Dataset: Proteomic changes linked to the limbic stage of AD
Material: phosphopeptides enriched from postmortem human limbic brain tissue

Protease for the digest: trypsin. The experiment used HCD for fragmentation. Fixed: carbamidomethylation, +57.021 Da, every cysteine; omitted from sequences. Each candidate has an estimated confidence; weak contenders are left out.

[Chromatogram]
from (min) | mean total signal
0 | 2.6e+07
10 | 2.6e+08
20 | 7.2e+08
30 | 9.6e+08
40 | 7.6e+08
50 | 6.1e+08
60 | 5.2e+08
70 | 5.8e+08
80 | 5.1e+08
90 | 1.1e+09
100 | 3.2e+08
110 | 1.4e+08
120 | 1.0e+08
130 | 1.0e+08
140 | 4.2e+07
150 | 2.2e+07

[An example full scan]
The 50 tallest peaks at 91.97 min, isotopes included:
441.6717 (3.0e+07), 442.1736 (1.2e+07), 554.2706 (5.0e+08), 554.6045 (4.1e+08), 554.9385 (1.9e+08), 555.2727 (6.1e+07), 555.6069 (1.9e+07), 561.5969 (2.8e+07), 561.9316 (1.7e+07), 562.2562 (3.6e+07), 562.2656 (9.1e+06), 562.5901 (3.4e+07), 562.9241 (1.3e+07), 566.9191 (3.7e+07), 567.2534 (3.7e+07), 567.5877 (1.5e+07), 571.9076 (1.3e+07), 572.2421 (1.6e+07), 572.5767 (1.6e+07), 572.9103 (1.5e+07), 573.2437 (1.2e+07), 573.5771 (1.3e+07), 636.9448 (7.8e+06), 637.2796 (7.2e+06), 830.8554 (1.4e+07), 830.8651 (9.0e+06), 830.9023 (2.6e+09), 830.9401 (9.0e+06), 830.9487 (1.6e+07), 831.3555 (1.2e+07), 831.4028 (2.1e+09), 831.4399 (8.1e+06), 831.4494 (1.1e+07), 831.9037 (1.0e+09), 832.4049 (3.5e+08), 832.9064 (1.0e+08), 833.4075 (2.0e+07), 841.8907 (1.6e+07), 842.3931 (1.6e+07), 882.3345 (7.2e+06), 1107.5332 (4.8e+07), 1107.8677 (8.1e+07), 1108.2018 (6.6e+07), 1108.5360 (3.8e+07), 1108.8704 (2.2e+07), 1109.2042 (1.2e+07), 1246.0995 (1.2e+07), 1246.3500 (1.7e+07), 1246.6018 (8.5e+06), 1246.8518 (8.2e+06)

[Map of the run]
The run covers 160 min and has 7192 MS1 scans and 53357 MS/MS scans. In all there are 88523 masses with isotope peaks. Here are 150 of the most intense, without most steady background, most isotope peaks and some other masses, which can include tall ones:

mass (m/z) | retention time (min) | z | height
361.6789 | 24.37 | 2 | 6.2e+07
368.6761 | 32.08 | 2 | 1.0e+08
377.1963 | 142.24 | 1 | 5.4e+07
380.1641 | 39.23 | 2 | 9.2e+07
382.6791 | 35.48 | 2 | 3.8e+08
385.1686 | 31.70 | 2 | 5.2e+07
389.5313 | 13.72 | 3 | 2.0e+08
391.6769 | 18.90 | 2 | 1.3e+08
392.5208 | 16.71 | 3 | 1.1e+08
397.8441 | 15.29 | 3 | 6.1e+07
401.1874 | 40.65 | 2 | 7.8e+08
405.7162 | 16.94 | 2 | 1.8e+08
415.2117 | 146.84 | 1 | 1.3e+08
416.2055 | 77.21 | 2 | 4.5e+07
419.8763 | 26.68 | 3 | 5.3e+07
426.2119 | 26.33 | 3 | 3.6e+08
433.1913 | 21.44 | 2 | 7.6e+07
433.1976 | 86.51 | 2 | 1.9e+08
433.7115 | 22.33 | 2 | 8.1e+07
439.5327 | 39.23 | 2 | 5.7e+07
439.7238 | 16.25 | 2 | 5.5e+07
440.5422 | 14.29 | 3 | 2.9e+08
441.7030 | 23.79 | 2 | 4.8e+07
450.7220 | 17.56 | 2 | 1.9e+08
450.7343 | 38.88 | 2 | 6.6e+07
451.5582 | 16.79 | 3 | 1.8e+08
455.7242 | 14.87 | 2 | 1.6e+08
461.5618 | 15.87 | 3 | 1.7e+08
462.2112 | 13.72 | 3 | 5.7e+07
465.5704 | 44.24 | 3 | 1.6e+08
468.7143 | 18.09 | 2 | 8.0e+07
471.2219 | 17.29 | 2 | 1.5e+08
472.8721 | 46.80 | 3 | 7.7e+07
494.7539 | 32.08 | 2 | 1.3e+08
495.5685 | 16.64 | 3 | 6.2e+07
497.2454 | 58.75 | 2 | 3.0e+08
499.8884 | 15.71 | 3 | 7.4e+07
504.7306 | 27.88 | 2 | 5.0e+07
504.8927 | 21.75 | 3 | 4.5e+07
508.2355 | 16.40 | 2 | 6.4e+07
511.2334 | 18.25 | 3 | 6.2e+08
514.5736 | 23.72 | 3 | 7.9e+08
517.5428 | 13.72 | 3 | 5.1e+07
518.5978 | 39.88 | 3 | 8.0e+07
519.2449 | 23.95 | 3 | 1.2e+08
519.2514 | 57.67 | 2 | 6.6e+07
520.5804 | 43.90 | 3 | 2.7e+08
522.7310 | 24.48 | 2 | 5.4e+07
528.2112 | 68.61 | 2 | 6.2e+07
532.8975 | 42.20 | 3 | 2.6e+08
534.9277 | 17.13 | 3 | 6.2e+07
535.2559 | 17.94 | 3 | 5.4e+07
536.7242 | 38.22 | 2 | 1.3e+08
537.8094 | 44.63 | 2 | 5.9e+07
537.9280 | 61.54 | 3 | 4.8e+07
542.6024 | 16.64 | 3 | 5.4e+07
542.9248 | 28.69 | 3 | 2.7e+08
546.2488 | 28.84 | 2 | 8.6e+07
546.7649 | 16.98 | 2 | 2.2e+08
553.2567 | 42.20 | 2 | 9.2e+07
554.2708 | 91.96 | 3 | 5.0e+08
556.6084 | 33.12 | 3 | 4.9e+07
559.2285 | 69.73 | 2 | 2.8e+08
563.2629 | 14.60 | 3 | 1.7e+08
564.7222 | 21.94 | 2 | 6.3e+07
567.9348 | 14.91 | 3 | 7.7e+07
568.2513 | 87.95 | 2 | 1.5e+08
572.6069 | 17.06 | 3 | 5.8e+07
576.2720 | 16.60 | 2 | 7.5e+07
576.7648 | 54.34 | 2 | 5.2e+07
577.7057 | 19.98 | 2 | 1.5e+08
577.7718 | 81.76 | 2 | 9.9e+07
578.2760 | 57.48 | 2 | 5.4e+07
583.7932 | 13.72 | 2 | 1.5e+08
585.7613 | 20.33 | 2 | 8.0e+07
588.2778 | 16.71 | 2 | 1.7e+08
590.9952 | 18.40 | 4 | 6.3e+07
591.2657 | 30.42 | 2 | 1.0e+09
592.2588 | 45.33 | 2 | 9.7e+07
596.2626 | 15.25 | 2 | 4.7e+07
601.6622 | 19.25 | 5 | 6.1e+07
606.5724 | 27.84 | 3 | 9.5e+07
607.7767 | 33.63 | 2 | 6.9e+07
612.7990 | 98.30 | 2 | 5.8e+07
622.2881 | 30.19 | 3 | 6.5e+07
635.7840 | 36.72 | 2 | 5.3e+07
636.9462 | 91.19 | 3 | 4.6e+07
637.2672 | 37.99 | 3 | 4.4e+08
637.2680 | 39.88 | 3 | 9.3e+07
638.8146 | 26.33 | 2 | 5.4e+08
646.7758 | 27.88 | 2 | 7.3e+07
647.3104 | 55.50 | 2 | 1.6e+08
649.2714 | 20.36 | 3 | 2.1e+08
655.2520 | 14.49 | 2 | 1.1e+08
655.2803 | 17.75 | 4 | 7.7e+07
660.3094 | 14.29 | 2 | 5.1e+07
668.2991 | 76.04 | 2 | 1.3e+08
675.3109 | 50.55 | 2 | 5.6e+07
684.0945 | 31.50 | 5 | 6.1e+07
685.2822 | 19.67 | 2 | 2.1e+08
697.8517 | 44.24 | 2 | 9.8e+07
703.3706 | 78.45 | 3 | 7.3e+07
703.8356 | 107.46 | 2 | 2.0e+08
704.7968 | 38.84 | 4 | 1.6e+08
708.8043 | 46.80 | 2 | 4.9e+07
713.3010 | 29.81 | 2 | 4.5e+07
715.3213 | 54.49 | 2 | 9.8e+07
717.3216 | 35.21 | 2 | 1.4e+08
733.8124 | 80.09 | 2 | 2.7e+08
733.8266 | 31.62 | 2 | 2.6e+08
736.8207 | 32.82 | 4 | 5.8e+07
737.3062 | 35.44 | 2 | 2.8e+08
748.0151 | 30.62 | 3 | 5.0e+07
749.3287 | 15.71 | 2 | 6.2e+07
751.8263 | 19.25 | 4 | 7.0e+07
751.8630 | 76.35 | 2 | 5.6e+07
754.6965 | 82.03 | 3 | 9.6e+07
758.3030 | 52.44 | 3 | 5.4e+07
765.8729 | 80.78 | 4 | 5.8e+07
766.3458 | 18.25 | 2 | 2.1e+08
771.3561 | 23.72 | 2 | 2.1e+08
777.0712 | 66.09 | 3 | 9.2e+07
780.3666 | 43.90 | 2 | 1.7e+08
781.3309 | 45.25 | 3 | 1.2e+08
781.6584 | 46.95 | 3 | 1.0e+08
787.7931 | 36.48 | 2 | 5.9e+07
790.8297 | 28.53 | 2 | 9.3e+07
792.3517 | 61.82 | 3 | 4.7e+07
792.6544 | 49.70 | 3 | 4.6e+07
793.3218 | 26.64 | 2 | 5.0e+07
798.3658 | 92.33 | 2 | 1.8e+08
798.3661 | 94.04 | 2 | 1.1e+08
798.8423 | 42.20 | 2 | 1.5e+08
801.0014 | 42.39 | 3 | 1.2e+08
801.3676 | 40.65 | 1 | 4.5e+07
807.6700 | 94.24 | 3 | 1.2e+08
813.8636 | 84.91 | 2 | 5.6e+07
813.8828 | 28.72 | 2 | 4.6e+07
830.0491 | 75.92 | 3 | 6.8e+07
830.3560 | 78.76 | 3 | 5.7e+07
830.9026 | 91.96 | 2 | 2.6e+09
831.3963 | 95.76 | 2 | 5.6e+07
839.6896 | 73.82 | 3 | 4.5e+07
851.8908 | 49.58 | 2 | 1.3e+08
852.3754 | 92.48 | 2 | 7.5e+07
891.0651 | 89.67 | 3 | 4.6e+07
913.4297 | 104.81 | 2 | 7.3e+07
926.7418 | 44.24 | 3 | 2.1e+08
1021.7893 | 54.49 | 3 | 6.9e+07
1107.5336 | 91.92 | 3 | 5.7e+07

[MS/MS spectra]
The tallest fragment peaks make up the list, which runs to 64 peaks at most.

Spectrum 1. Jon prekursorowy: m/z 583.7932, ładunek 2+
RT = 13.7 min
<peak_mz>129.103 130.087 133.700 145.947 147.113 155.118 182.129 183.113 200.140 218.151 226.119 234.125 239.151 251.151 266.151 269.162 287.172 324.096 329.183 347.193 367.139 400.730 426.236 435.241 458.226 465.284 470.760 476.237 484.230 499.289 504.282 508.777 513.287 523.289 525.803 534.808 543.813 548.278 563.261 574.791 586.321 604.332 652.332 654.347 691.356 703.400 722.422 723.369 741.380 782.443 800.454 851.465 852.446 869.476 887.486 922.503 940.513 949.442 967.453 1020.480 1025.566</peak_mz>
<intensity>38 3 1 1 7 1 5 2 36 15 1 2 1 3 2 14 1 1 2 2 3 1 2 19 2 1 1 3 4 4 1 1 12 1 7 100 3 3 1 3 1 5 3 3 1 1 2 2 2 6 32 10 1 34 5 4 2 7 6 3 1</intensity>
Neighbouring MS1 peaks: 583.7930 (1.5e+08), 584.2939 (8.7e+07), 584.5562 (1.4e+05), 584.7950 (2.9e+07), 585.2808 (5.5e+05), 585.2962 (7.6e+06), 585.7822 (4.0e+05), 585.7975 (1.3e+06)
Peptide matches:
1) AKS(+79.97)PVKEEAK, probability 0.90
Protein: Neurofilament heavy polypeptide (NEFH, P12036)
Peak annotations:
534.81: precursor-H3PO4^2
129.10: y1-H2O
200.14: b2
869.48: y8-H3PO4
800.45: y7
435.24: y8-H3PO4^2
218.15: y2
269.16: b3-H3PO4
851.47: b8-H3PO4
949.44: b8
147.11: y1
967.45: y8
782.44: y7-H2O
604.33: y5
182.13: b2-H2O
484.23: y8^2
922.50: b9-H3PO4
499.29: y9-H3PO4^2
367.14: b3
1020.48: b9
476.24: y4
574.79: precursor-H2O^2
130.09: y1-NH3
548.28: y9^2
654.35: internal PVKEEA
347.19: y3
426.24: b8-H3PO4^2
183.11: b2-NH3
458.23: y4-H2O
329.18: y3-H2O
722.42: b7-H3PO4
400.73: y7^2
586.32: y5-H2O
691.36: b6
465.28: b5-H3PO4
703.40: y6
563.26: b5

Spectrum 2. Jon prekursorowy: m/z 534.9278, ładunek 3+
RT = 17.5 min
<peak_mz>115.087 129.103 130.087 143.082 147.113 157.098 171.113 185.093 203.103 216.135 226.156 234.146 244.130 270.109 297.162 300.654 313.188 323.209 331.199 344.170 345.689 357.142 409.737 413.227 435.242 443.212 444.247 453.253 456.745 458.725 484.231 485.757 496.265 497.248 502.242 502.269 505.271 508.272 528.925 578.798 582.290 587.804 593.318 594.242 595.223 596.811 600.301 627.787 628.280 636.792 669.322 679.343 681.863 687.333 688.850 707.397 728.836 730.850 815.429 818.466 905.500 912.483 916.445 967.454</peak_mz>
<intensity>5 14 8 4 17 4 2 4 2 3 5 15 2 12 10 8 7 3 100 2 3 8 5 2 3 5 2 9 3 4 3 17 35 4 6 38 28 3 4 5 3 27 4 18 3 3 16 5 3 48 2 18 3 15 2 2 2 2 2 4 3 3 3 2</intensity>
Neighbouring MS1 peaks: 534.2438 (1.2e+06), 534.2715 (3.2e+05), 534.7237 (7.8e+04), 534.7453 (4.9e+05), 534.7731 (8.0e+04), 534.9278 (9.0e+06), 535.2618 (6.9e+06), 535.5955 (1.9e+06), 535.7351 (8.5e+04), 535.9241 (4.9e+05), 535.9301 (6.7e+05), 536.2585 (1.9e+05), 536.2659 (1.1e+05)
Peptide matches:
1) AANRT(+79.97)PPKSPGDPSK, probability 0.99
Protein: Tubulin polymerization-promoting protein (TPPP, O94811)
Peak annotations:
331.20: y3
636.79: b12^2
502.27: precursor-H3PO4^3
496.27: b5-H3PO4
505.27: y10^2
587.80: b12-H3PO4^2
594.24: b5
147.11: y1
600.30: y6
234.15: y2
687.33: y7
129.10: y1-H2O
270.11: internal PGD
297.16: b6-H3PO4^2
453.25: b9-H3PO4^2
357.14: internal SPGD
300.65: y6^2
130.09: y1-NH3
313.19: y3-H2O
502.24: b9^2
409.74: b8-H3PO4^2
627.79: b12-H2O^2
115.09: a2
226.16: internal PK
185.09: internal SP
458.73: b8^2
593.32: b6-H3PO4
818.47: b8-H3PO4
143.08: b2
528.93: precursor-H2O^3
157.10: y3-H2O^2
916.45: b8
628.28: b12-NH3^2
323.21: internal PPK
456.75: y9^2
905.50: b9-H3PO4
582.29: y6-H2O
216.14: y2-H2O
681.86: y13-H3PO4^2
912.48: y9
345.69: b7-H3PO4^2
815.43: y8
728.84: b14^2
344.17: y7^2
730.85: y13^2
413.23: b4
669.32: y7-H2O

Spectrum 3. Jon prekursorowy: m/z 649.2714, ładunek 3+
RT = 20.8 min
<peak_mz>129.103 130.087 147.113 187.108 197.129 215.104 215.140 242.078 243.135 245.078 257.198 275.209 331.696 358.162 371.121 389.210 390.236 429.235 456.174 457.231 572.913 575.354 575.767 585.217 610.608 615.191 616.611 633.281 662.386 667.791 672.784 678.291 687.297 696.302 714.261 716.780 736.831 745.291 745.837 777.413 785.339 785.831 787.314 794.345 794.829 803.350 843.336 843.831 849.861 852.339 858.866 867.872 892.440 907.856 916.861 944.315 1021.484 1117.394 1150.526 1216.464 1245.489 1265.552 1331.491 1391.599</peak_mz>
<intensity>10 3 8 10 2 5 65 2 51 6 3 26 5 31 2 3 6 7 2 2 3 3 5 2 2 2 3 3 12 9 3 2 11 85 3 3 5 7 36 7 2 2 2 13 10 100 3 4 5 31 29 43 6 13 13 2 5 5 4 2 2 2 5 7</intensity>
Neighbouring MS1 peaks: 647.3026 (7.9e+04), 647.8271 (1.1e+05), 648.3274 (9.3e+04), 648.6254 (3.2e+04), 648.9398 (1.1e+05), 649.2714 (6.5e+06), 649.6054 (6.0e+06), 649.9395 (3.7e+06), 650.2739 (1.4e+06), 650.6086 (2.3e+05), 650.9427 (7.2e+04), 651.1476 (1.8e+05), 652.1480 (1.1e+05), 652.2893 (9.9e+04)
Peptide matches:
1) IEDVGS(+79.97)DEEDDSGKDKK, probability 0.99
Protein: Heat shock protein HSP 90-beta (HSP90AB1, P08238) (or a close relative)
Peak annotations:
803.35: y15-H3PO4^2
696.30: y13-H3PO4^2
215.14: a2
243.14: b2
867.87: y16-H3PO4^2
745.84: y14-H3PO4^2
852.34: y15^2
358.16: b3
275.21: y2
907.86: y16-H2O^2
916.86: y16^2
662.39: y6
187.11: y3-NH3^2
129.10: y1-H2O
794.83: y14^2
667.79: y12-H3PO4^2
147.11: y1
777.41: y7
429.24: a4
1391.60: y13-H3PO4
745.29: y13^2
245.08: internal ED
892.44: y8
390.24: y3
215.10: internal DV
1021.48: y9
575.77: y10^2
331.70: y6^2
843.83: y15-NH3^2
1150.53: y10
130.09: y1-NH3
633.28: y11^2
616.61: precursor-H3PO4^3
257.20: y2-H2O
575.35: y5
389.21: y7^2
843.34: y15-H2O^2
716.78: y12^2
1265.55: y11
457.23: b4
787.31: b15-H3PO4^2

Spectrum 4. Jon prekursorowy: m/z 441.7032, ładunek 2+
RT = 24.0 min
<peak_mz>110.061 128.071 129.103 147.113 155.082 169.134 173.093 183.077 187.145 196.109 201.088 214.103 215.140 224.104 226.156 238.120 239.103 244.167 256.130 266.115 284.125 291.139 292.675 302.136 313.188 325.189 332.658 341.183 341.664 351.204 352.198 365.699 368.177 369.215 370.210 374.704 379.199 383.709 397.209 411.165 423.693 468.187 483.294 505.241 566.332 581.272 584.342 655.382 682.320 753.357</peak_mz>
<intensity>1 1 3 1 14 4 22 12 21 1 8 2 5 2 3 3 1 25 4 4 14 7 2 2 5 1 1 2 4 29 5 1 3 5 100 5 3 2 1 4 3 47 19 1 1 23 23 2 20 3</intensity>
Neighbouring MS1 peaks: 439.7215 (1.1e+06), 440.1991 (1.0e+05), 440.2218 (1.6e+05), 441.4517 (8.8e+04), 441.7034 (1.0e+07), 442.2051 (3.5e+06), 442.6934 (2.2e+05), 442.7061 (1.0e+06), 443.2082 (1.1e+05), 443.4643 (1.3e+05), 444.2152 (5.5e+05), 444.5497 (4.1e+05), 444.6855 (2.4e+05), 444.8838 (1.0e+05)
Peptide matches:
1) EATLGS(+79.97)PK, probability 0.99
Protein: Ankyrin-2 (ANK2, Q01484)
Peak annotations:
370.21: y4-H3PO4
468.19: y4
244.17: y2
584.34: y6-H3PO4
581.27: y5
173.09: a2
187.15: internal TL-CO
682.32: y6
483.29: y5-H3PO4
284.13: b3-H2O
183.08: b2-H2O
201.09: b2
291.14: y5^2
215.14: internal TL
313.19: y3-H3PO4
411.17: y3
341.66: y6^2
368.18: y7-H2O^2
753.36: y7
129.10: y1-H2O
226.16: y2-H2O
302.14: b3
655.38: y7-H3PO4
292.68: y6-H3PO4^2
147.11: y1
332.66: y6-H2O^2
397.21: b4-H2O

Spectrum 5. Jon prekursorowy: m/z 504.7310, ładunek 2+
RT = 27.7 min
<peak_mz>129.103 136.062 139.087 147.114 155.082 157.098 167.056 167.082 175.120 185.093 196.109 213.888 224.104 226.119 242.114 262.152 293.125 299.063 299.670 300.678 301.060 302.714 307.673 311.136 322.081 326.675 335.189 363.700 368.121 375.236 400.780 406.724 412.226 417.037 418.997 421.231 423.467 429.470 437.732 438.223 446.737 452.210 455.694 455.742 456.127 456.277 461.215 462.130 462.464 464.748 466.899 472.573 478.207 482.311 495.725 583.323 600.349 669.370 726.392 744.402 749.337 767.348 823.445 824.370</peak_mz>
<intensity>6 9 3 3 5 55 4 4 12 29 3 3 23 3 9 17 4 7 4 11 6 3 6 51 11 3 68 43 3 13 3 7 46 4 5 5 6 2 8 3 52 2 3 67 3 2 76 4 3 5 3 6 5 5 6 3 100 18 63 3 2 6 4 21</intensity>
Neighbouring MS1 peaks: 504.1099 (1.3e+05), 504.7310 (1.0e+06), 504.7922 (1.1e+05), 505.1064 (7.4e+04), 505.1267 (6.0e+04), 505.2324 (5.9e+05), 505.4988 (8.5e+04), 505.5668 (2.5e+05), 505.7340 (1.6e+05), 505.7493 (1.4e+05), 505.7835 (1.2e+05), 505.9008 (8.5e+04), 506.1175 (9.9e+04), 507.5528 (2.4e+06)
Peptide matches:
1) SPGS(+79.97)PQLSR, probability 0.99
Protein: Synapsin-3 (SYN3, O14994)
Peak annotations:
600.35: y5
461.22: y8^2
335.19: y6-H3PO4^2
455.74: precursor-H3PO4^2
726.39: y7-H3PO4
157.10: a2
311.14: b4-H3PO4
412.23: y8-H3PO4^2
363.70: y7-H3PO4^2
185.09: b2
224.10: b3-H2O
824.37: y7
669.37: y6-H3PO4
262.15: y2
375.24: y3
175.12: y1
322.08: internal PGS(+79.97)
300.68: y5^2
242.11: b3
767.35: y6
495.73: precursor-H2O^2
155.08: internal PG
167.08: b2-H2O
823.45: y8-H3PO4
583.32: y5-NH3
226.12: internal PQ
749.34: y6-H2O
452.21: y8-H2O^2

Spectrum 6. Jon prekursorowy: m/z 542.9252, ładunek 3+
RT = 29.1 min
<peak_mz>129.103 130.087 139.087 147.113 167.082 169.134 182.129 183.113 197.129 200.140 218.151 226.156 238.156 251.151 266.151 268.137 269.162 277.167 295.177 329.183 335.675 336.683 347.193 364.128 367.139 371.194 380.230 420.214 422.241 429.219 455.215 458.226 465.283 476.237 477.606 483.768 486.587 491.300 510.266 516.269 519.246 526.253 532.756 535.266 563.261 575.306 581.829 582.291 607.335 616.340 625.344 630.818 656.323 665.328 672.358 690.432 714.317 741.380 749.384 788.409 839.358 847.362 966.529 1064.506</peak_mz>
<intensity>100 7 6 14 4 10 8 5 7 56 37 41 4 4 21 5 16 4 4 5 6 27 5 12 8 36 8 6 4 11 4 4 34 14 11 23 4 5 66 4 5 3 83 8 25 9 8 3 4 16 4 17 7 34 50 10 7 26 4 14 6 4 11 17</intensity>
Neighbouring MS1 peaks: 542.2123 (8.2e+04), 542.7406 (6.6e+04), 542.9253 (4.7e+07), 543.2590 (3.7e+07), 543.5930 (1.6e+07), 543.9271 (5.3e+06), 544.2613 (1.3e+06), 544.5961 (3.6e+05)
Peptide matches:
1) AKS(+79.97)PVPKS(+79.97)PVEEAK, probability 0.99
Protein: Neurofilament medium polypeptide (NEFM, P07197)
Peak annotations:
129.10: y1-H2O
532.76: y9^2
510.27: precursor-H3PO4^3
200.14: b2
672.36: y6
226.16: internal PK
218.15: y2
371.19: y7-H3PO4^2
465.28: b5-H3PO4
665.33: y12-H3PO4^2
336.68: y6^2
741.38: y7-H3PO4
563.26: b5
483.77: y9-H3PO4^2
630.82: y11^2
1064.51: y9
269.16: b3-H3PO4
147.11: y1
476.24: y4
788.41: b7
364.13: internal S(+79.97)PV
966.53: y9-H3PO4
429.22: b8-H3PO4^2
169.13: internal PV-CO
690.43: b7-H3PO4
575.31: y5
367.14: b3
581.83: y11-H3PO4^2
182.13: b2-H2O
535.27: a5
197.13: internal PV
130.09: y1-NH3
656.32: b12-H3PO4^2
714.32: y12^2
839.36: y7
183.11: b2-NH3
347.19: y3
519.25: y13^3
329.18: y3-H2O
455.22: internal PVEE
458.23: y4-H2O
582.29: y10^2
526.25: internal PVEEA

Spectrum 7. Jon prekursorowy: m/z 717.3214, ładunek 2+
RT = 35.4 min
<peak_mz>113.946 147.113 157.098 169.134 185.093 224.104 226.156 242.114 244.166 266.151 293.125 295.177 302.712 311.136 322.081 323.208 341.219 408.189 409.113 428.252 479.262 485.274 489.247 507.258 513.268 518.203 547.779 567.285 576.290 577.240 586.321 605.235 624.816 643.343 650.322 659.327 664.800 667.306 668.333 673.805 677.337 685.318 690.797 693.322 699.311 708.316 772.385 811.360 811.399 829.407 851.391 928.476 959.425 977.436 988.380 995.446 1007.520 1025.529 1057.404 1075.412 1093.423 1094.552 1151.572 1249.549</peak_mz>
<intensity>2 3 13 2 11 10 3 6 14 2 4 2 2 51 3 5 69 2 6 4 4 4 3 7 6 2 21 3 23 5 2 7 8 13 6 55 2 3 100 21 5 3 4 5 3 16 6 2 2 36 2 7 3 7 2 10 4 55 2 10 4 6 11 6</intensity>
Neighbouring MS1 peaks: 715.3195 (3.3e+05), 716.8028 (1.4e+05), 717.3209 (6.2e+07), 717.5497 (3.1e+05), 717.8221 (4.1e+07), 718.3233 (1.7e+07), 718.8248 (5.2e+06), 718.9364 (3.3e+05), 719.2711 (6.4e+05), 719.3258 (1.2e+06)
Peptide matches:
1) SPGS(+79.97)PVGEGTGSPPK, probability 0.99
Protein: Alpha-adducin (ADD1, P35611)
Peak annotations:
668.33: precursor-H3PO4^2
341.22: y3
1025.53: y11
311.14: b4-H3PO4
829.41: y9
576.29: y13-H3PO4^2
547.78: y12-H3PO4^2
673.81: y14^2
708.32: precursor-H2O^2
244.17: y2
157.10: a2
643.34: y7
1151.57: y13-H3PO4
185.09: b2
995.45: b12-H3PO4
224.10: b3-H2O
1075.41: b12-H2O
624.82: y14-H3PO4^2
507.26: b6-H3PO4
928.48: y10
605.24: b6
1249.55: y13
409.11: b4
772.39: y8
1094.55: y12-H3PO4
242.11: b3
513.27: y11^2
577.24: a6
323.21: y3-H2O
693.32: b8-H3PO4
1093.42: b12
485.27: y5
1007.52: y11-H2O
428.25: y4
322.08: internal PGS(+79.97)
226.16: y2-H2O
147.11: y1
664.80: y14-H2O^2
811.40: y9-H2O
408.19: b5-H3PO4
518.20: internal PGS(+79.97)PV
586.32: y6
851.39: b10-H3PO4
988.38: b11-H2O

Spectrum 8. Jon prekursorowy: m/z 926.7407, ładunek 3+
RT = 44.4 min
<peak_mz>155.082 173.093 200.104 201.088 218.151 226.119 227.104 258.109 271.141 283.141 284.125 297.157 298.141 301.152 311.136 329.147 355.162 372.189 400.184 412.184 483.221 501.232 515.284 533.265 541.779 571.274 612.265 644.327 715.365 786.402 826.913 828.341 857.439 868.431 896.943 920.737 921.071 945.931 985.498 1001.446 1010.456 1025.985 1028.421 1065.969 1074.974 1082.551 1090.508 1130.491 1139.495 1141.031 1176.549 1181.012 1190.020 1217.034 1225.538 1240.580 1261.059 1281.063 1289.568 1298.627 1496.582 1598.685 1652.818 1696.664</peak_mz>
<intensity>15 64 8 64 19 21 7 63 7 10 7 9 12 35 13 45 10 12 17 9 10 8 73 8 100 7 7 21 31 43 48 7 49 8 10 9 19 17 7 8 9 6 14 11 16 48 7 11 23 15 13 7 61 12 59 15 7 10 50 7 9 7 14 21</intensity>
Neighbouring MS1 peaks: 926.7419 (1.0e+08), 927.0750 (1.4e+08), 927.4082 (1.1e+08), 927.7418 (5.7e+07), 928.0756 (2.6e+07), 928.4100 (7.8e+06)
Peptide matches:
1) AEGAATEEEGT(+79.97)PKESEPQAAAEPAEAK, probability 0.99
Protein: Brain acid soluble protein 1 (BASP1, P80723)
Peak annotations:
541.78: y11^2
515.28: y5
173.09: a2
201.09: b2
258.11: b3
1190.02: y22^2
1225.54: y23^2
1289.57: y25^2
857.44: y9
1082.55: y11
826.91: y16^2
329.15: b4
786.40: y8
301.15: a4
715.37: y7
1139.50: y21^2
1696.66: b16
226.12: internal PQ
644.33: y6
921.07: precursor-NH3^3
218.15: y2
400.18: b5
945.93: y18^2
1074.97: y20^2
1141.03: y22-H3PO4^2
1240.58: y25-H3PO4^2
1652.82: y16
1028.42: b11-H3PO4
311.14: b4-H2O
1176.55: y23-H3PO4^2
372.19: a5
1217.03: y23-NH3^2
298.14: internal AEP
1130.49: y21-H2O^2
1065.97: y20-H2O^2
483.22: b6-H2O
355.16: internal EPQ
1281.06: y25-NH3^2
896.94: y18-H3PO4^2
920.74: precursor-H2O^3
297.16: internal PQA
1010.46: y19^2
533.27: y11-NH3^2
1001.45: y19-H2O^2
501.23: b6
200.10: internal QA
868.43: y17-H3PO4^2
1598.69: b16-H3PO4
1090.51: y21-H3PO4^2
571.27: internal PKESE
612.27: b7-H2O
1261.06: y24^2
227.10: internal EP
271.14: internal QAA
985.50: y10
1298.63: y13
1025.99: y20-H3PO4^2

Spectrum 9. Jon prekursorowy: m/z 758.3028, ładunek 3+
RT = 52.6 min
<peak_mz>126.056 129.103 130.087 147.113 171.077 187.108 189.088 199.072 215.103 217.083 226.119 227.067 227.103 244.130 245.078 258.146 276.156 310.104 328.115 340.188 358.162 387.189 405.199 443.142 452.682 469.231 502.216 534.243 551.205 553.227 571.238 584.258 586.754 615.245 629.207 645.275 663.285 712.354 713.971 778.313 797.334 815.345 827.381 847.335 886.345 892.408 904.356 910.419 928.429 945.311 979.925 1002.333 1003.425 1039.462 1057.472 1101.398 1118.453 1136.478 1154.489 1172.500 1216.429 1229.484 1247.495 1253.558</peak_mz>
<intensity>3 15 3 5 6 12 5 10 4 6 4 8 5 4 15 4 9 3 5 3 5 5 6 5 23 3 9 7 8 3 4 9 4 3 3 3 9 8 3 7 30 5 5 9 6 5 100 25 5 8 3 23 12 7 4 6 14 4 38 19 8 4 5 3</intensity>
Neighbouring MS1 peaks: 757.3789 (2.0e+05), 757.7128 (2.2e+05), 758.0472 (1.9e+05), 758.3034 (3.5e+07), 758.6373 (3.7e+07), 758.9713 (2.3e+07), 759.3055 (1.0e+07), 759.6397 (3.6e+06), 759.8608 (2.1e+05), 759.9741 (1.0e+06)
Peptide matches:
1) ESEDKPEIEDVGS(+79.97)DEEEEK, probability 0.99
Protein: Heat shock protein HSP 90-alpha (HSP90AA1, P07900)
Peak annotations:
904.36: y8-H3PO4
1154.49: b10-H2O
797.33: b7-H2O
910.42: b8-H2O
452.68: y8-H3PO4^2
1002.33: y8
1172.50: b10
245.08: internal ED
129.10: y1-H2O
1118.45: y10-H3PO4
187.11: internal DV-CO
1003.43: y9-H3PO4
199.07: b2-H2O
663.29: y5
584.26: internal PEIED
847.34: y7-H3PO4
276.16: y2
502.22: y9-H3PO4^2
227.07: internal ED-H2O
1216.43: y10
945.31: y7
551.21: y9^2
778.31: y6
534.24: y4
1039.46: b9-H2O
405.20: y3
217.08: b2
1101.40: y9
358.16: internal IED
928.43: b8
189.09: a2
227.10: internal PE
387.19: y3-H2O
815.35: b7
147.11: y1
328.12: b3-H2O
1247.50: y11-H3PO4
443.14: b4-H2O
258.15: y2-H2O
244.13: internal DK
215.10: internal DV
571.24: b5-H2O
586.75: b10^2
1057.47: b9
979.93: y17-H3PO4^2
340.19: internal PEI
1253.56: b11-H2O
469.23: internal PEIE
130.09: y1-NH3
645.28: y5-H2O

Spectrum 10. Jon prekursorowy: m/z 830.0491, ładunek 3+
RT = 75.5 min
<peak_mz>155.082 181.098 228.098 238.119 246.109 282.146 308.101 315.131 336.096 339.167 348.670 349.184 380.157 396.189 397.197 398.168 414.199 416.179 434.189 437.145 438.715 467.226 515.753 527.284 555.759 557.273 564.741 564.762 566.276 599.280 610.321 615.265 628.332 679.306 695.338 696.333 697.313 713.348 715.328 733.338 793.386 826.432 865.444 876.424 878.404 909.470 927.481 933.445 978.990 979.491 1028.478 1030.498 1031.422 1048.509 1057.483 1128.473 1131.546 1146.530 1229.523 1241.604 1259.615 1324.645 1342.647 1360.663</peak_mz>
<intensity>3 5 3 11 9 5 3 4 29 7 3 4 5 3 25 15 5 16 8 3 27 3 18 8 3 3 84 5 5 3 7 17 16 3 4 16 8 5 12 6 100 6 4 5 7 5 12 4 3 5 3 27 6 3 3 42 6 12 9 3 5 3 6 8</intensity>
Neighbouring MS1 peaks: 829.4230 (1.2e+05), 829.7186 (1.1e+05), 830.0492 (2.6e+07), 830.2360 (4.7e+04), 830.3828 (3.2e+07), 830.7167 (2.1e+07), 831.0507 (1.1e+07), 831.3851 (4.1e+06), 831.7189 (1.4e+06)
Peptide matches:
1) SGTSTPTTPGSTAITPGT(+79.97)PPSYSSR, probability 0.99
Protein: Microtubule-associated protein 2 (MAP2, P11137)
Peak annotations:
793.39: y7
564.74: y10^2
1128.47: y10
336.10: internal PGT(+79.97)
1030.50: y10-H3PO4
438.72: y8-H3PO4^2
397.20: y7^2
515.75: y10-H3PO4^2
615.27: y11^2
696.33: y6
416.18: b5-H2O
1146.53: b13
715.33: b8-H2O
1229.52: y11
246.11: b3
434.19: b5
527.28: internal PGSTAI
1360.66: b15
878.40: y17^2
733.34: b8
1031.42: y9
1131.55: y11-H3PO4
1342.65: b15-H2O
566.28: y11-H3PO4^2
414.20: internal PGSTA
1259.62: b14
876.42: y8-H3PO4
282.15: internal PPS
979.49: y20-H3PO4^2 iso1
315.13: b4-H2O
933.45: y9-H3PO4
349.18: y3
599.28: y5
978.99: y20-H3PO4^2
1057.48: b12-H2O
1241.60: b14-H2O
155.08: internal PG
228.10: b3-H2O
467.23: y9-H3PO4^2
679.31: y6-NH3
348.67: y6^2
437.15: internal TPGT(+79.97)

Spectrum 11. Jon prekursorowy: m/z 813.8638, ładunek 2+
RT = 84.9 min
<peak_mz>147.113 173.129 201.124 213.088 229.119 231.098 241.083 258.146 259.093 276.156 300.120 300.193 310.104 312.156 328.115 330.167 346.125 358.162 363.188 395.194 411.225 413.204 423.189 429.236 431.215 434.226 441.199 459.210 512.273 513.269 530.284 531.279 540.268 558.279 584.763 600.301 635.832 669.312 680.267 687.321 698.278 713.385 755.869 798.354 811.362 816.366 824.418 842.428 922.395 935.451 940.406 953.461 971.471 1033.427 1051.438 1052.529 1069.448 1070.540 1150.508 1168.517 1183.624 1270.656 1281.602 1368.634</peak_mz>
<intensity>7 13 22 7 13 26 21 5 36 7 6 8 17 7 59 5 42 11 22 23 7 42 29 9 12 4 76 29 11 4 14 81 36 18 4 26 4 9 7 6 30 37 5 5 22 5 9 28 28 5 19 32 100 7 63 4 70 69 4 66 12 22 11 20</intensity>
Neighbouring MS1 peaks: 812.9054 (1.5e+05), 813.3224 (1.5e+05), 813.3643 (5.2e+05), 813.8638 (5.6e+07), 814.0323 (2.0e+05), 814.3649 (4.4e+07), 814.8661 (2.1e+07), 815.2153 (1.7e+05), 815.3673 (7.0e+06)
Peptide matches:
1) EESLVEELS(+79.97)PASEK, probability 0.99
Protein: Bcl-2-like protein 13 (BCL2L13, Q9BXK5)
Peak annotations:
971.47: y9-H3PO4
531.28: y5
441.20: b4-H2O
1069.45: y9
1070.54: y10-H3PO4
1168.52: y10
1051.44: y9-H2O
328.12: b3-H2O
346.13: b3
713.39: y7-H3PO4
540.27: b5-H2O
259.09: b2
698.28: y6
459.21: b4
922.40: y8-H2O
842.43: y8-H3PO4
231.10: a2
600.30: y6-H3PO4
1270.66: y12-H3PO4
363.19: y3
811.36: y7
201.12: internal SL
241.08: b2-H2O
1368.63: y12
940.41: y8
558.28: b5
530.28: a5
173.13: internal SL-CO
229.12: internal VE
1183.62: y11-H3PO4
431.22: a4
358.16: internal VEE
1281.60: y11
669.31: b6-H2O
429.24: internal ESLV
300.19: internal SLV
276.16: y2
312.16: internal ESL-H2O
147.11: y1
680.27: y6-H2O
687.32: b6
330.17: internal ESL
258.15: y2-H2O
798.35: b7-H2O
816.37: b7
513.27: y5-H2O
434.23: y4
1150.51: y10-H2O
584.76: y10^2
635.83: y12-H3PO4^2

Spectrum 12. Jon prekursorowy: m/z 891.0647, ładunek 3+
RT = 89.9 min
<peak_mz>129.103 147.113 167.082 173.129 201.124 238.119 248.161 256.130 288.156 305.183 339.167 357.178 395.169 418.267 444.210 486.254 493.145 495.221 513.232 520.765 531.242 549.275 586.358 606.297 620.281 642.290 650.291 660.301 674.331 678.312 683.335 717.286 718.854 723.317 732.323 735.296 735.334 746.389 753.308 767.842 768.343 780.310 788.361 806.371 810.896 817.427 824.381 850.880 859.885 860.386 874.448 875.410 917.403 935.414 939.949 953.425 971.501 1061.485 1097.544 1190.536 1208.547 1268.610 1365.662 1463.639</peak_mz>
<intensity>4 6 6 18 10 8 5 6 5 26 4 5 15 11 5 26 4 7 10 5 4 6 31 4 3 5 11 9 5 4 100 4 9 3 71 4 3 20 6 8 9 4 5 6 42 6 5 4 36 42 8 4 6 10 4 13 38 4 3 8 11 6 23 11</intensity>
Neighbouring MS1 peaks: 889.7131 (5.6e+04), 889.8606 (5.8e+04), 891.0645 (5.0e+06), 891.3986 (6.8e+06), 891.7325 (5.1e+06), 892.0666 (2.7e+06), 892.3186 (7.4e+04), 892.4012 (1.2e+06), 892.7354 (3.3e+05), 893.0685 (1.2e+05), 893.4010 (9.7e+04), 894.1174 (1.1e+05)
Peptide matches:
1) SISSSSFGAEPSAPGGGGS(+79.97)PGACPALGTK, probability 0.99
Protein: Reticulon-3 (RTN3, O95197)
Peak annotations:
683.34: y16-H3PO4^2
732.32: y16^2
810.90: y19-H3PO4^2
860.39: y19^2 iso1
971.50: y10
859.89: y19^2
586.36: y6
305.18: y3
486.25: y10^2
1365.66: y16-H3PO4
746.39: y7
173.13: a2
953.43: b10
1463.64: y16
1208.55: b13
418.27: y4
935.41: b10-H2O
201.12: b2
768.34: y17^2 iso1
718.85: y17-H3PO4^2
767.84: y17^2
874.45: y9
238.12: internal PSA-H2O
1190.54: b13-H2O
806.37: b9-H2O
256.13: internal PSA
1268.61: y15-H3PO4
549.28: y12-H3PO4^2
147.11: y1
817.43: y8
248.16: y2
520.77: y11-H3PO4^2
357.18: b4-H2O
444.21: b5-H2O
288.16: b3
824.38: b9
129.10: y1-H2O
606.30: y14-H3PO4^2
850.88: y19-H2O^2
678.31: b7-H2O
875.41: y20-H3PO4^2
493.15: internal PGGGGS(+79.97)
531.24: b6-H2O
723.32: y16-H2O^2
735.33: b8-H2O
1097.54: y12-H3PO4

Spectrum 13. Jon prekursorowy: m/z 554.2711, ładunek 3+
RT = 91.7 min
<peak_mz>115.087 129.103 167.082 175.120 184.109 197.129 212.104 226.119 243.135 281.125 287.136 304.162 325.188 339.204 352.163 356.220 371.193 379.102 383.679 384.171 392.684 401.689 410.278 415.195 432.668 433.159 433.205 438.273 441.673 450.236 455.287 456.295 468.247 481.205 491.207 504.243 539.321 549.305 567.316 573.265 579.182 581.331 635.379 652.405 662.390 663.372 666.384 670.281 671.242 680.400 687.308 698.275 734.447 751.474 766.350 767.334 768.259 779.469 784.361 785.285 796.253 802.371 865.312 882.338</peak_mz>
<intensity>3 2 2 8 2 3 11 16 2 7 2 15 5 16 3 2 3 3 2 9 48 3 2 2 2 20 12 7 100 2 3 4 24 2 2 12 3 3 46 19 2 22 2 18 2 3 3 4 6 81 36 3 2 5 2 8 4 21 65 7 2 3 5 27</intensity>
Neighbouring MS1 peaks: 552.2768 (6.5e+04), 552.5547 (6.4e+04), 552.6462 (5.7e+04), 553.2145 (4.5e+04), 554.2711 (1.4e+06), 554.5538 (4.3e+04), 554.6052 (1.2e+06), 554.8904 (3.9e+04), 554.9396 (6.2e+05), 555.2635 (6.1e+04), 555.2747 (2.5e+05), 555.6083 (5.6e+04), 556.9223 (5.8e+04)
Peptide matches:
1) VPQLEIVPNS(+79.97)AEER, probability 0.99
Protein: Alpha-S1-casein (CSN1S1, P02662, Bos taurus), a common contaminant
Peak annotations:
441.67: y7^2
680.40: b6
784.36: y7-H3PO4
392.68: y7-H3PO4^2
567.32: b5
687.31: y6-H3PO4
882.34: y7
468.25: internal PQLE
581.33: internal PQLEI
779.47: b7
433.16: y7-NH3^2
573.27: y5-H3PO4
652.41: a6
226.12: internal PQ
339.20: internal PQL
304.16: y2
504.24: y4
433.21: y3
212.10: internal PN
175.12: y1
438.27: b4
785.29: y6
671.24: y5
325.19: b3
865.31: y7-NH3
751.47: a7
768.26: y6-NH3
379.10: internal PNS(+79.97)
539.32: a5
197.13: b2
455.29: internal LEIV
549.31: b5-H2O
371.19: internal QLE
663.37: b6-NH3
415.20: y3-H2O
579.18: internal PNS(+79.97)AE
662.39: b6-H2O
184.11: internal PN-CO
356.22: internal LEI
432.67: y7-H2O^2
410.28: a4
287.14: y2-NH3
491.21: y8^2
243.14: internal LE

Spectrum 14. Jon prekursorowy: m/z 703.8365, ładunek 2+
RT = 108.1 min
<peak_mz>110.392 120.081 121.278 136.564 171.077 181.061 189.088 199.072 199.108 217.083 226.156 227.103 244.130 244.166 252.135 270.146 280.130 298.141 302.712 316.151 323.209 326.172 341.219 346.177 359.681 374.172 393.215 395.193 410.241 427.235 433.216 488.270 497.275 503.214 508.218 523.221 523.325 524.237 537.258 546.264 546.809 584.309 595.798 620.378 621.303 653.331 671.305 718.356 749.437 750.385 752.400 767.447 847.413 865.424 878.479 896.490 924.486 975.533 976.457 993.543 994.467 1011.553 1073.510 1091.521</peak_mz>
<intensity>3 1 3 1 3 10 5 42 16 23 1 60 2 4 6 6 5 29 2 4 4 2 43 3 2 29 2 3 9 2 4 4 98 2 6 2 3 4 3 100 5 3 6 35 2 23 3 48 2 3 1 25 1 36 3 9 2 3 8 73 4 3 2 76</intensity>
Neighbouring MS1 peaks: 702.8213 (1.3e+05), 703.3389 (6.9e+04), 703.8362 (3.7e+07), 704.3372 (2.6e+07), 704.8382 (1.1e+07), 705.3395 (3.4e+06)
Peptide matches:
1) ESVPEFPLS(+79.97)PPK, probability 0.99
Protein: Stathmin (STMN1, P16949)
Peak annotations:
546.26: y9^2
497.28: y9-H3PO4^2
1091.52: y9
993.54: y9-H3PO4
227.10: internal PE
718.36: y6
341.22: y3
199.07: b2-H2O
865.42: y7
620.38: y6-H3PO4
298.14: b3-H2O
374.17: internal PEF
767.45: y7-H3PO4
217.08: b2
199.11: internal PE-CO
896.49: y8-H3PO4
410.24: y4-H3PO4
976.46: y8-H2O
508.22: y4
595.80: y10^2
189.09: a2
546.81: y10-H3PO4^2
323.21: y3-H2O
433.22: y7^2
316.15: b3
524.24: b5-H2O
994.47: y8
244.17: y2
395.19: b4-H2O
523.33: y5-H3PO4
537.26: y9-H2O^2
671.31: b6-H2O
584.31: internal PEFPL
621.30: y5
359.68: y6^2
326.17: internal VPE
1073.51: y9-H2O
120.08: imm(F)
847.41: y7-H2O
226.16: y2-H2O

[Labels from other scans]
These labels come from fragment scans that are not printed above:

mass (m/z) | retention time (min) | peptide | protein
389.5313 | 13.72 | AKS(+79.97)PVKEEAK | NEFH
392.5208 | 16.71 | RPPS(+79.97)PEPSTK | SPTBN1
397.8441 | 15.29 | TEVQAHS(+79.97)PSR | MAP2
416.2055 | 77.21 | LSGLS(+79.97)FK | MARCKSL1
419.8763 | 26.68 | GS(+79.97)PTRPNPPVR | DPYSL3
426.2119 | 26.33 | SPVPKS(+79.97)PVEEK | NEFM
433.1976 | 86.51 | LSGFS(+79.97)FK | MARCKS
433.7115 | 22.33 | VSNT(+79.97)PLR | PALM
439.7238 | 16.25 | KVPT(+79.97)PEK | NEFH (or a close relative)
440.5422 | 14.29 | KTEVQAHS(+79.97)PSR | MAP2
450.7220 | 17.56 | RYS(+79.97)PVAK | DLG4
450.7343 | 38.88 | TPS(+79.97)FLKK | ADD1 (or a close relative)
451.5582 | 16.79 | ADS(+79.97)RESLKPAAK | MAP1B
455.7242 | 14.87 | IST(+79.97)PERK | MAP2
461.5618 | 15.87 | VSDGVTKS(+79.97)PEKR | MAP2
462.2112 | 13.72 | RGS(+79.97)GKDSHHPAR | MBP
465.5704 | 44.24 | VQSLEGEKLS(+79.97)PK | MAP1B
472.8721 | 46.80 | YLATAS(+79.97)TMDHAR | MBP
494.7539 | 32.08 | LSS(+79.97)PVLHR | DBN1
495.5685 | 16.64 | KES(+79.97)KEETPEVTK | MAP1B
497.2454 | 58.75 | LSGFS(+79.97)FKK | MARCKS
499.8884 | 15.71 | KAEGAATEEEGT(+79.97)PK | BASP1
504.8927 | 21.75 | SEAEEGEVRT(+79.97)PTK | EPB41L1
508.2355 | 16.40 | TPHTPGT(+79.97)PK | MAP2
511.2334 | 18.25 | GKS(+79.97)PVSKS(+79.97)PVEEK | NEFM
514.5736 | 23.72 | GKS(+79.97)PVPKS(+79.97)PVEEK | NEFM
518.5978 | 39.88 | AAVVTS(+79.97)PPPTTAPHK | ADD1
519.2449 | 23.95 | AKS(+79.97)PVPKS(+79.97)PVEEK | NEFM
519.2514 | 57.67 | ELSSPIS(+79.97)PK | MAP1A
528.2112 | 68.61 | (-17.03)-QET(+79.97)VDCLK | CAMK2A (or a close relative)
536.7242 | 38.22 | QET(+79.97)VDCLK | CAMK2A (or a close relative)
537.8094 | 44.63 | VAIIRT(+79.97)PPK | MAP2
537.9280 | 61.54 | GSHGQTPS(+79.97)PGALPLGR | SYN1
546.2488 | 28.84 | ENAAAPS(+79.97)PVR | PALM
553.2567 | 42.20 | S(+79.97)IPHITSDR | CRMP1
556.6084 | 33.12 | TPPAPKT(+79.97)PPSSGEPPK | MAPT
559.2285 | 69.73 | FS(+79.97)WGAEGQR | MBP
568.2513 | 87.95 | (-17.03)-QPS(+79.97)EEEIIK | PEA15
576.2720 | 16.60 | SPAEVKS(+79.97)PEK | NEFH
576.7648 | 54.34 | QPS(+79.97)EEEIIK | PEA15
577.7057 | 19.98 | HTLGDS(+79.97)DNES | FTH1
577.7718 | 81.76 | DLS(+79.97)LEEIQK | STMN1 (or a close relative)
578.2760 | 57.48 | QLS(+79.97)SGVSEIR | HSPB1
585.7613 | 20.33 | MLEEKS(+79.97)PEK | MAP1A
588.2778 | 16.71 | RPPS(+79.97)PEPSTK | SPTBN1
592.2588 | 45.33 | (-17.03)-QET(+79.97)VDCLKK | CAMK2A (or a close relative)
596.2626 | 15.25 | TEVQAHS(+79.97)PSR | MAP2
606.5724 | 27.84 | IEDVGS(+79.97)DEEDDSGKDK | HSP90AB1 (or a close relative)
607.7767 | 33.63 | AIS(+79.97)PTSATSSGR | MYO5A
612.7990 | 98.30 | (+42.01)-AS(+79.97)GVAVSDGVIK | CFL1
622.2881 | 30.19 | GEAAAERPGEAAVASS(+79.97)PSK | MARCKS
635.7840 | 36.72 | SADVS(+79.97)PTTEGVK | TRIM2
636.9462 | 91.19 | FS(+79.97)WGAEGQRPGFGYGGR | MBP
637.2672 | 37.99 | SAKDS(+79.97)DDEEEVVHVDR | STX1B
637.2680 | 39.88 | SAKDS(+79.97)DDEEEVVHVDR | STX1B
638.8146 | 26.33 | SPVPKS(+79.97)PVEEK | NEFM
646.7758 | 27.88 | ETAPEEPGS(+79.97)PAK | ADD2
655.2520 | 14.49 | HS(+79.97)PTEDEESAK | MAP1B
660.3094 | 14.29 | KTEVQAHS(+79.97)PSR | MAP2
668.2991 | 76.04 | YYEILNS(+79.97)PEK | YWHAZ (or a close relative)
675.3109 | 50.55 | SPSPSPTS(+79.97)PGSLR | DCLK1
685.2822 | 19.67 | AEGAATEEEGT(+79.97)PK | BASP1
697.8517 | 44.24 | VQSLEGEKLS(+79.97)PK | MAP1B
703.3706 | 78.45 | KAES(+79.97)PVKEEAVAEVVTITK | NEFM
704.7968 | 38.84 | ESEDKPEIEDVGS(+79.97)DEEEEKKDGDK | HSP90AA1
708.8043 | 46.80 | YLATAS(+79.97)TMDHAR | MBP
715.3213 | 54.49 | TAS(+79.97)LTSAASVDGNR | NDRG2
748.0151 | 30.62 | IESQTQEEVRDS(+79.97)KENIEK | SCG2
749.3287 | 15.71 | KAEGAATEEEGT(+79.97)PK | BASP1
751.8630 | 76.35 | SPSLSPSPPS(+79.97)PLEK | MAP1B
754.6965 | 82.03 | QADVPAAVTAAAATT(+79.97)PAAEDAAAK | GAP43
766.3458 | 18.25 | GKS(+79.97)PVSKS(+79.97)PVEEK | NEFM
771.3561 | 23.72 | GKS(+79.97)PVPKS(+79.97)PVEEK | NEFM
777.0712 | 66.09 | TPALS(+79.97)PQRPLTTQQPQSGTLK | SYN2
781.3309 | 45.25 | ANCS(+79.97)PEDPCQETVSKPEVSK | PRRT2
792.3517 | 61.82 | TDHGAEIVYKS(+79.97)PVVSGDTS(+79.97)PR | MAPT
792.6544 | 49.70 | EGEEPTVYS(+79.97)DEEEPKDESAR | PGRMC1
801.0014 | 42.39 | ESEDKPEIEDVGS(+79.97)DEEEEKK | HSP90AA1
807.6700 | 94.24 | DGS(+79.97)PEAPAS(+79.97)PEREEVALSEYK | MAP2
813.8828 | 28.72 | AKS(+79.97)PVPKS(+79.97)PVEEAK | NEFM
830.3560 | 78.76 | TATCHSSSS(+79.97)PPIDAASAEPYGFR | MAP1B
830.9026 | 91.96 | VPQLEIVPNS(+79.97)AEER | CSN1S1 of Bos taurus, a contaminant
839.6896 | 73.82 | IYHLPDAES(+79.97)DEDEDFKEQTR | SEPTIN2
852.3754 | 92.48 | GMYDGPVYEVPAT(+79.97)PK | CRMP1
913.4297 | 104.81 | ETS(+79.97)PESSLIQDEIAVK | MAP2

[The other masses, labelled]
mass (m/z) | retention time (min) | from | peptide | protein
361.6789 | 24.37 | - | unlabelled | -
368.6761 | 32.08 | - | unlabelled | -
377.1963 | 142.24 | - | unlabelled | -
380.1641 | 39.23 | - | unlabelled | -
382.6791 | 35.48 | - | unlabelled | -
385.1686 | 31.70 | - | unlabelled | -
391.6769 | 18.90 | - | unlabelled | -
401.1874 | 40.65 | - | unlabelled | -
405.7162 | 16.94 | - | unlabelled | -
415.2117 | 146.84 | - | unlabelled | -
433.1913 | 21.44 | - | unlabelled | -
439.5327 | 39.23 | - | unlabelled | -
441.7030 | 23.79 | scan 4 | EATLGS(+79.97)PK | ANK2
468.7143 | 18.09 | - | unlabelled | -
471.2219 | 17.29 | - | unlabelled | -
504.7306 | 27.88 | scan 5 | SPGS(+79.97)PQLSR | SYN3
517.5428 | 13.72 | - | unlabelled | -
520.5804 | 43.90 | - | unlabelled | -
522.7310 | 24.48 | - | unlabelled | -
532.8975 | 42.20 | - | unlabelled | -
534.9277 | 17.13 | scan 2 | AANRT(+79.97)PPKSPGDPSK | TPPP
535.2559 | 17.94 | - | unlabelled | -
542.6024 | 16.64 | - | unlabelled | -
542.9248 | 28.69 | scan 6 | AKS(+79.97)PVPKS(+79.97)PVEEAK | NEFM
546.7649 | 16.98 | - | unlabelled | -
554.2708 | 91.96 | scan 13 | VPQLEIVPNS(+79.97)AEER | CSN1S1 of Bos taurus, a contaminant
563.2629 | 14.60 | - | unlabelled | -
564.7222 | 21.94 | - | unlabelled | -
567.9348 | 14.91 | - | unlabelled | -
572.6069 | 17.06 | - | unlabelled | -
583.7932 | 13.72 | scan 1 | AKS(+79.97)PVKEEAK | NEFH
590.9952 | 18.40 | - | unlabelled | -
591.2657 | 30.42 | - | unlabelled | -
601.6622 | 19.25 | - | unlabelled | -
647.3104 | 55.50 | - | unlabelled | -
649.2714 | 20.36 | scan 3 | IEDVGS(+79.97)DEEDDSGKDKK | HSP90AB1 (or a close relative)
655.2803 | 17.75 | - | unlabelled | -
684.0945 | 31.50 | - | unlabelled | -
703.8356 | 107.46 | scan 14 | ESVPEFPLS(+79.97)PPK | STMN1
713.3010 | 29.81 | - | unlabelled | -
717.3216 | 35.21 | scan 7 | SPGS(+79.97)PVGEGTGSPPK | ADD1
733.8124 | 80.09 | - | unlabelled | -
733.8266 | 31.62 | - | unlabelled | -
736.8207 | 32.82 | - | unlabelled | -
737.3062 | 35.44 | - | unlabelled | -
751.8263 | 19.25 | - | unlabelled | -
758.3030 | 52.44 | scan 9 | ESEDKPEIEDVGS(+79.97)DEEEEK | HSP90AA1
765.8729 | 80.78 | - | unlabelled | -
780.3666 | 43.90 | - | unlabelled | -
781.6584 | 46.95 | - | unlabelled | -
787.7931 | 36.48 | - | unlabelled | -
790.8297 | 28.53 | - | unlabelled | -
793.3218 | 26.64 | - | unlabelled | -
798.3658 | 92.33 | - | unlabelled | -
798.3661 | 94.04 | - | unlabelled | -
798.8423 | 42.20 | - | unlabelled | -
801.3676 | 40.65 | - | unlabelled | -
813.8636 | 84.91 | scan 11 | EESLVEELS(+79.97)PASEK | BCL2L13
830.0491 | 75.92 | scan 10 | SGTSTPTTPGSTAITPGT(+79.97)PPSYSSR | MAP2
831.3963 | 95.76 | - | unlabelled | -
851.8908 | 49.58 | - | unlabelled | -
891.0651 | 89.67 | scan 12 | SISSSSFGAEPSAPGGGGS(+79.97)PGACPALGTK | RTN3
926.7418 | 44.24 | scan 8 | AEGAATEEEGT(+79.97)PKESEPQAAAEPAEAK | BASP1
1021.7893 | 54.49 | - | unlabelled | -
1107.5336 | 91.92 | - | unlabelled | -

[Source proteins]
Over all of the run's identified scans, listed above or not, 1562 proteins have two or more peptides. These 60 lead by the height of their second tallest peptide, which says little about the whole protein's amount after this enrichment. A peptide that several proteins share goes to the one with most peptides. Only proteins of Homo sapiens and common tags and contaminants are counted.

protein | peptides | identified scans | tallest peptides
Neurofilament medium polypeptide (NEFM, P07197) | 41 | 218 | 7.9e+08 6.2e+08 5.4e+08
Brain acid soluble protein 1 (BASP1, P80723) | 17 | 95 | 2.1e+08 2.1e+08 7.4e+07
Myristoylated alanine-rich C-kinase substrate (MARCKS, P29966) | 23 | 69 | 3.0e+08 1.9e+08 6.5e+07
Microtubule-associated protein 2 (MAP2, P11137) | 83 | 359 | 2.9e+08 1.7e+08 1.6e+08
Microtubule-associated protein 1B (MAP1B, P46821) | 112 | 647 | 1.8e+08 1.6e+08 1.1e+08
Heat shock protein HSP 90-alpha (HSP90AA1, P07900) | 24 | 70 | 1.6e+08 1.2e+08 5.4e+07
Stathmin (STMN1, P16949) | 16 | 91 | 2.0e+08 9.9e+07 2.7e+07
Calcium/calmodulin-dependent protein kinase type II subunit alpha (CAMK2A, Q9UQM7) | 25 | 148 | 1.3e+08 9.7e+07 4.5e+07
Heat shock protein HSP 90-beta (HSP90AB1, P08238) | 11 | 31 | 2.1e+08 9.5e+07 1.4e+07
Spectrin beta chain, non-erythrocytic 1 (SPTBN1, Q01082) | 36 | 148 | 1.7e+08 8.6e+07 9.9e+06
Paralemmin-1 (PALM, O75781) | 21 | 103 | 8.6e+07 8.1e+07 3.9e+07
Alpha-adducin (ADD1, P35611) | 28 | 136 | 1.4e+08 8.0e+07 6.6e+07
Myelin basic protein (MBP, P02686) | 25 | 196 | 2.8e+08 7.7e+07 5.7e+07
Neurofilament heavy polypeptide (NEFH, P12036) | 36 | 87 | 2.0e+08 7.5e+07 6.1e+07
Dihydropyrimidinase-related protein 1 (CRMP1, Q14194) | 13 | 53 | 9.2e+07 7.5e+07 3.8e+07
Microtubule-associated protein 1A (MAP1A, P78559) | 77 | 431 | 8.0e+07 6.6e+07 4.9e+07
Microtubule-associated protein tau (MAPT, P10636) | 33 | 229 | 4.9e+07 4.7e+07 2.7e+07
MARCKS-related protein (MARCKSL1, P49006) | 9 | 41 | 4.5e+07 4.5e+07 8.2e+06
Tubulin polymerization-promoting protein (TPPP, O94811) | 8 | 32 | 6.2e+07 4.5e+07 1.7e+07
Beta-adducin (ADD2, P35612) | 25 | 145 | 7.3e+07 4.2e+07 2.3e+07
Neuromodulin (GAP43, P17677) | 18 | 84 | 9.6e+07 3.5e+07 9.5e+06
Alpha-S1-casein (CSN1S1, P02662, Bos taurus), a common contaminant | 19 | 368 | 2.6e+09 3.4e+07 2.3e+07
Neural cell adhesion molecule 1 (NCAM1, P13591) | 10 | 38 | 3.5e+07 3.4e+07 6.3e+06
Band 4.1-like protein 1 (EPB41L1, Q9H4G0) | 35 | 105 | 4.5e+07 3.3e+07 2.9e+07
Proline-rich transmembrane protein 2 (PRRT2, Q7Z6L0) | 15 | 56 | 1.2e+08 3.2e+07 1.6e+07
Synapsin-2 (SYN2, Q92777) | 15 | 63 | 9.2e+07 2.7e+07 6.5e+06
Ankyrin-2 (ANK2, Q01484) | 82 | 298 | 4.8e+07 2.6e+07 1.9e+07
Dihydropyrimidinase-related protein 3 (DPYSL3, Q14195) | 6 | 74 | 5.3e+07 2.6e+07 6.3e+06
Bcl-2-like protein 13 (BCL2L13, Q9BXK5) | 9 | 35 | 5.6e+07 2.6e+07 1.8e+07
Microtubule-associated protein RP/EB family member 2 (MAPRE2, Q15555) | 9 | 14 | 2.7e+07 2.6e+07 2.3e+07
Dihydropyrimidinase-related protein 2 (DPYSL2, Q16555) | 26 | 82 | 4.8e+08 2.5e+07 2.2e+07
Protein NDRG2 (NDRG2, Q9UN36) | 8 | 65 | 9.8e+07 2.5e+07 1.2e+07
Dematin (DMTN, Q08495) | 11 | 53 | 3.5e+07 2.5e+07 2.3e+07
Protein kinase C gamma type (PRKCG, P05129) | 17 | 95 | 5.2e+07 2.3e+07 1.6e+07
Band 4.1-like protein 3 (EPB41L3, Q9Y2J2) | 31 | 83 | 2.8e+07 2.3e+07 1.6e+07
Rho guanine nucleotide exchange factor 7 (ARHGEF7, Q14155) | 9 | 29 | 4.4e+07 2.3e+07 8.0e+06
Synapsin-1 (SYN1, P17600) | 24 | 99 | 4.8e+07 2.2e+07 1.3e+07
Serine/threonine-protein kinase DCLK1 (DCLK1, O15075) | 13 | 33 | 5.6e+07 2.2e+07 6.5e+06
Iron-sulfur cluster assembly enzyme ISCU (ISCU, Q9H1K1) | 4 | 8 | 2.2e+07 2.1e+07 1.8e+06
Syntaxin-1A (STX1A, Q16623) | 9 | 46 | 3.9e+07 2.0e+07 1.1e+07
14-3-3 protein zeta/delta (YWHAZ, P63104) | 17 | 40 | 1.3e+08 2.0e+07 5.9e+06
Uncharacterized protein KIAA0513 (KIAA0513, O60268) | 5 | 11 | 2.7e+07 2.0e+07 4.3e+06
S-phase kinase-associated protein 1 (SKP1, P63208) | 2 | 3 | 4.9e+07 2.0e+07
Reticulon-3 (RTN3, O95197) | 19 | 47 | 4.6e+07 1.8e+07 2.8e+06
Disks large homolog 2 (DLG2, Q15700) | 13 | 30 | 3.8e+07 1.8e+07 9.3e+06
Plectin (PLEC, Q15149) | 20 | 38 | 1.8e+07 1.6e+07 1.5e+07
Secretogranin-2 (SCG2, P13521) | 8 | 23 | 5.0e+07 1.6e+07 3.6e+06
Glial fibrillary acidic protein (GFAP, P14136) | 33 | 102 | 2.3e+07 1.5e+07 1.1e+07
A-kinase anchor protein 12 (AKAP12, Q02952) | 28 | 82 | 2.0e+07 1.5e+07 1.2e+07
SH3-containing GRB2-like protein 3-interacting protein 1 (SGIP1, Q9BQI5) | 28 | 115 | 2.3e+07 1.4e+07 5.1e+06
Nuclear ubiquitous casein and cyclin-dependent kinase substrate 1 (NUCKS1, Q9H1E3) | 15 | 42 | 1.6e+07 1.4e+07 8.6e+06
G-protein coupled receptor 37-like 1 (GPR37L1, O60883) | 5 | 8 | 3.4e+07 1.4e+07 2.2e+06
Neuronal membrane glycoprotein M6-a (GPM6A, P51674) | 7 | 58 | 2.4e+07 1.3e+07 3.9e+06
Catenin delta-2 (CTNND2, Q9UQB3) | 22 | 51 | 1.5e+07 1.3e+07 8.0e+06
G protein-regulated inducer of neurite outgrowth 1 (GPRIN1, Q7Z2K8) | 17 | 29 | 2.8e+07 1.3e+07 1.1e+07
Synaptic vesicle glycoprotein 2A (SV2A, Q7L0J3) | 4 | 29 | 2.9e+07 1.3e+07 6.6e+06
Protein bassoon (BSN, Q9UPA5) | 33 | 97 | 1.7e+07 1.2e+07 7.1e+06
Secretogranin-1 (CHGB, P05060) | 16 | 25 | 1.5e+07 1.2e+07 5.1e+06
Hepatoma-derived growth factor (HDGF, P51858) | 7 | 21 | 1.8e+07 1.2e+07 3.8e+06
Synapsin-3 (SYN3, O14994) | 6 | 24 | 5.0e+07 1.1e+07 3.7e+05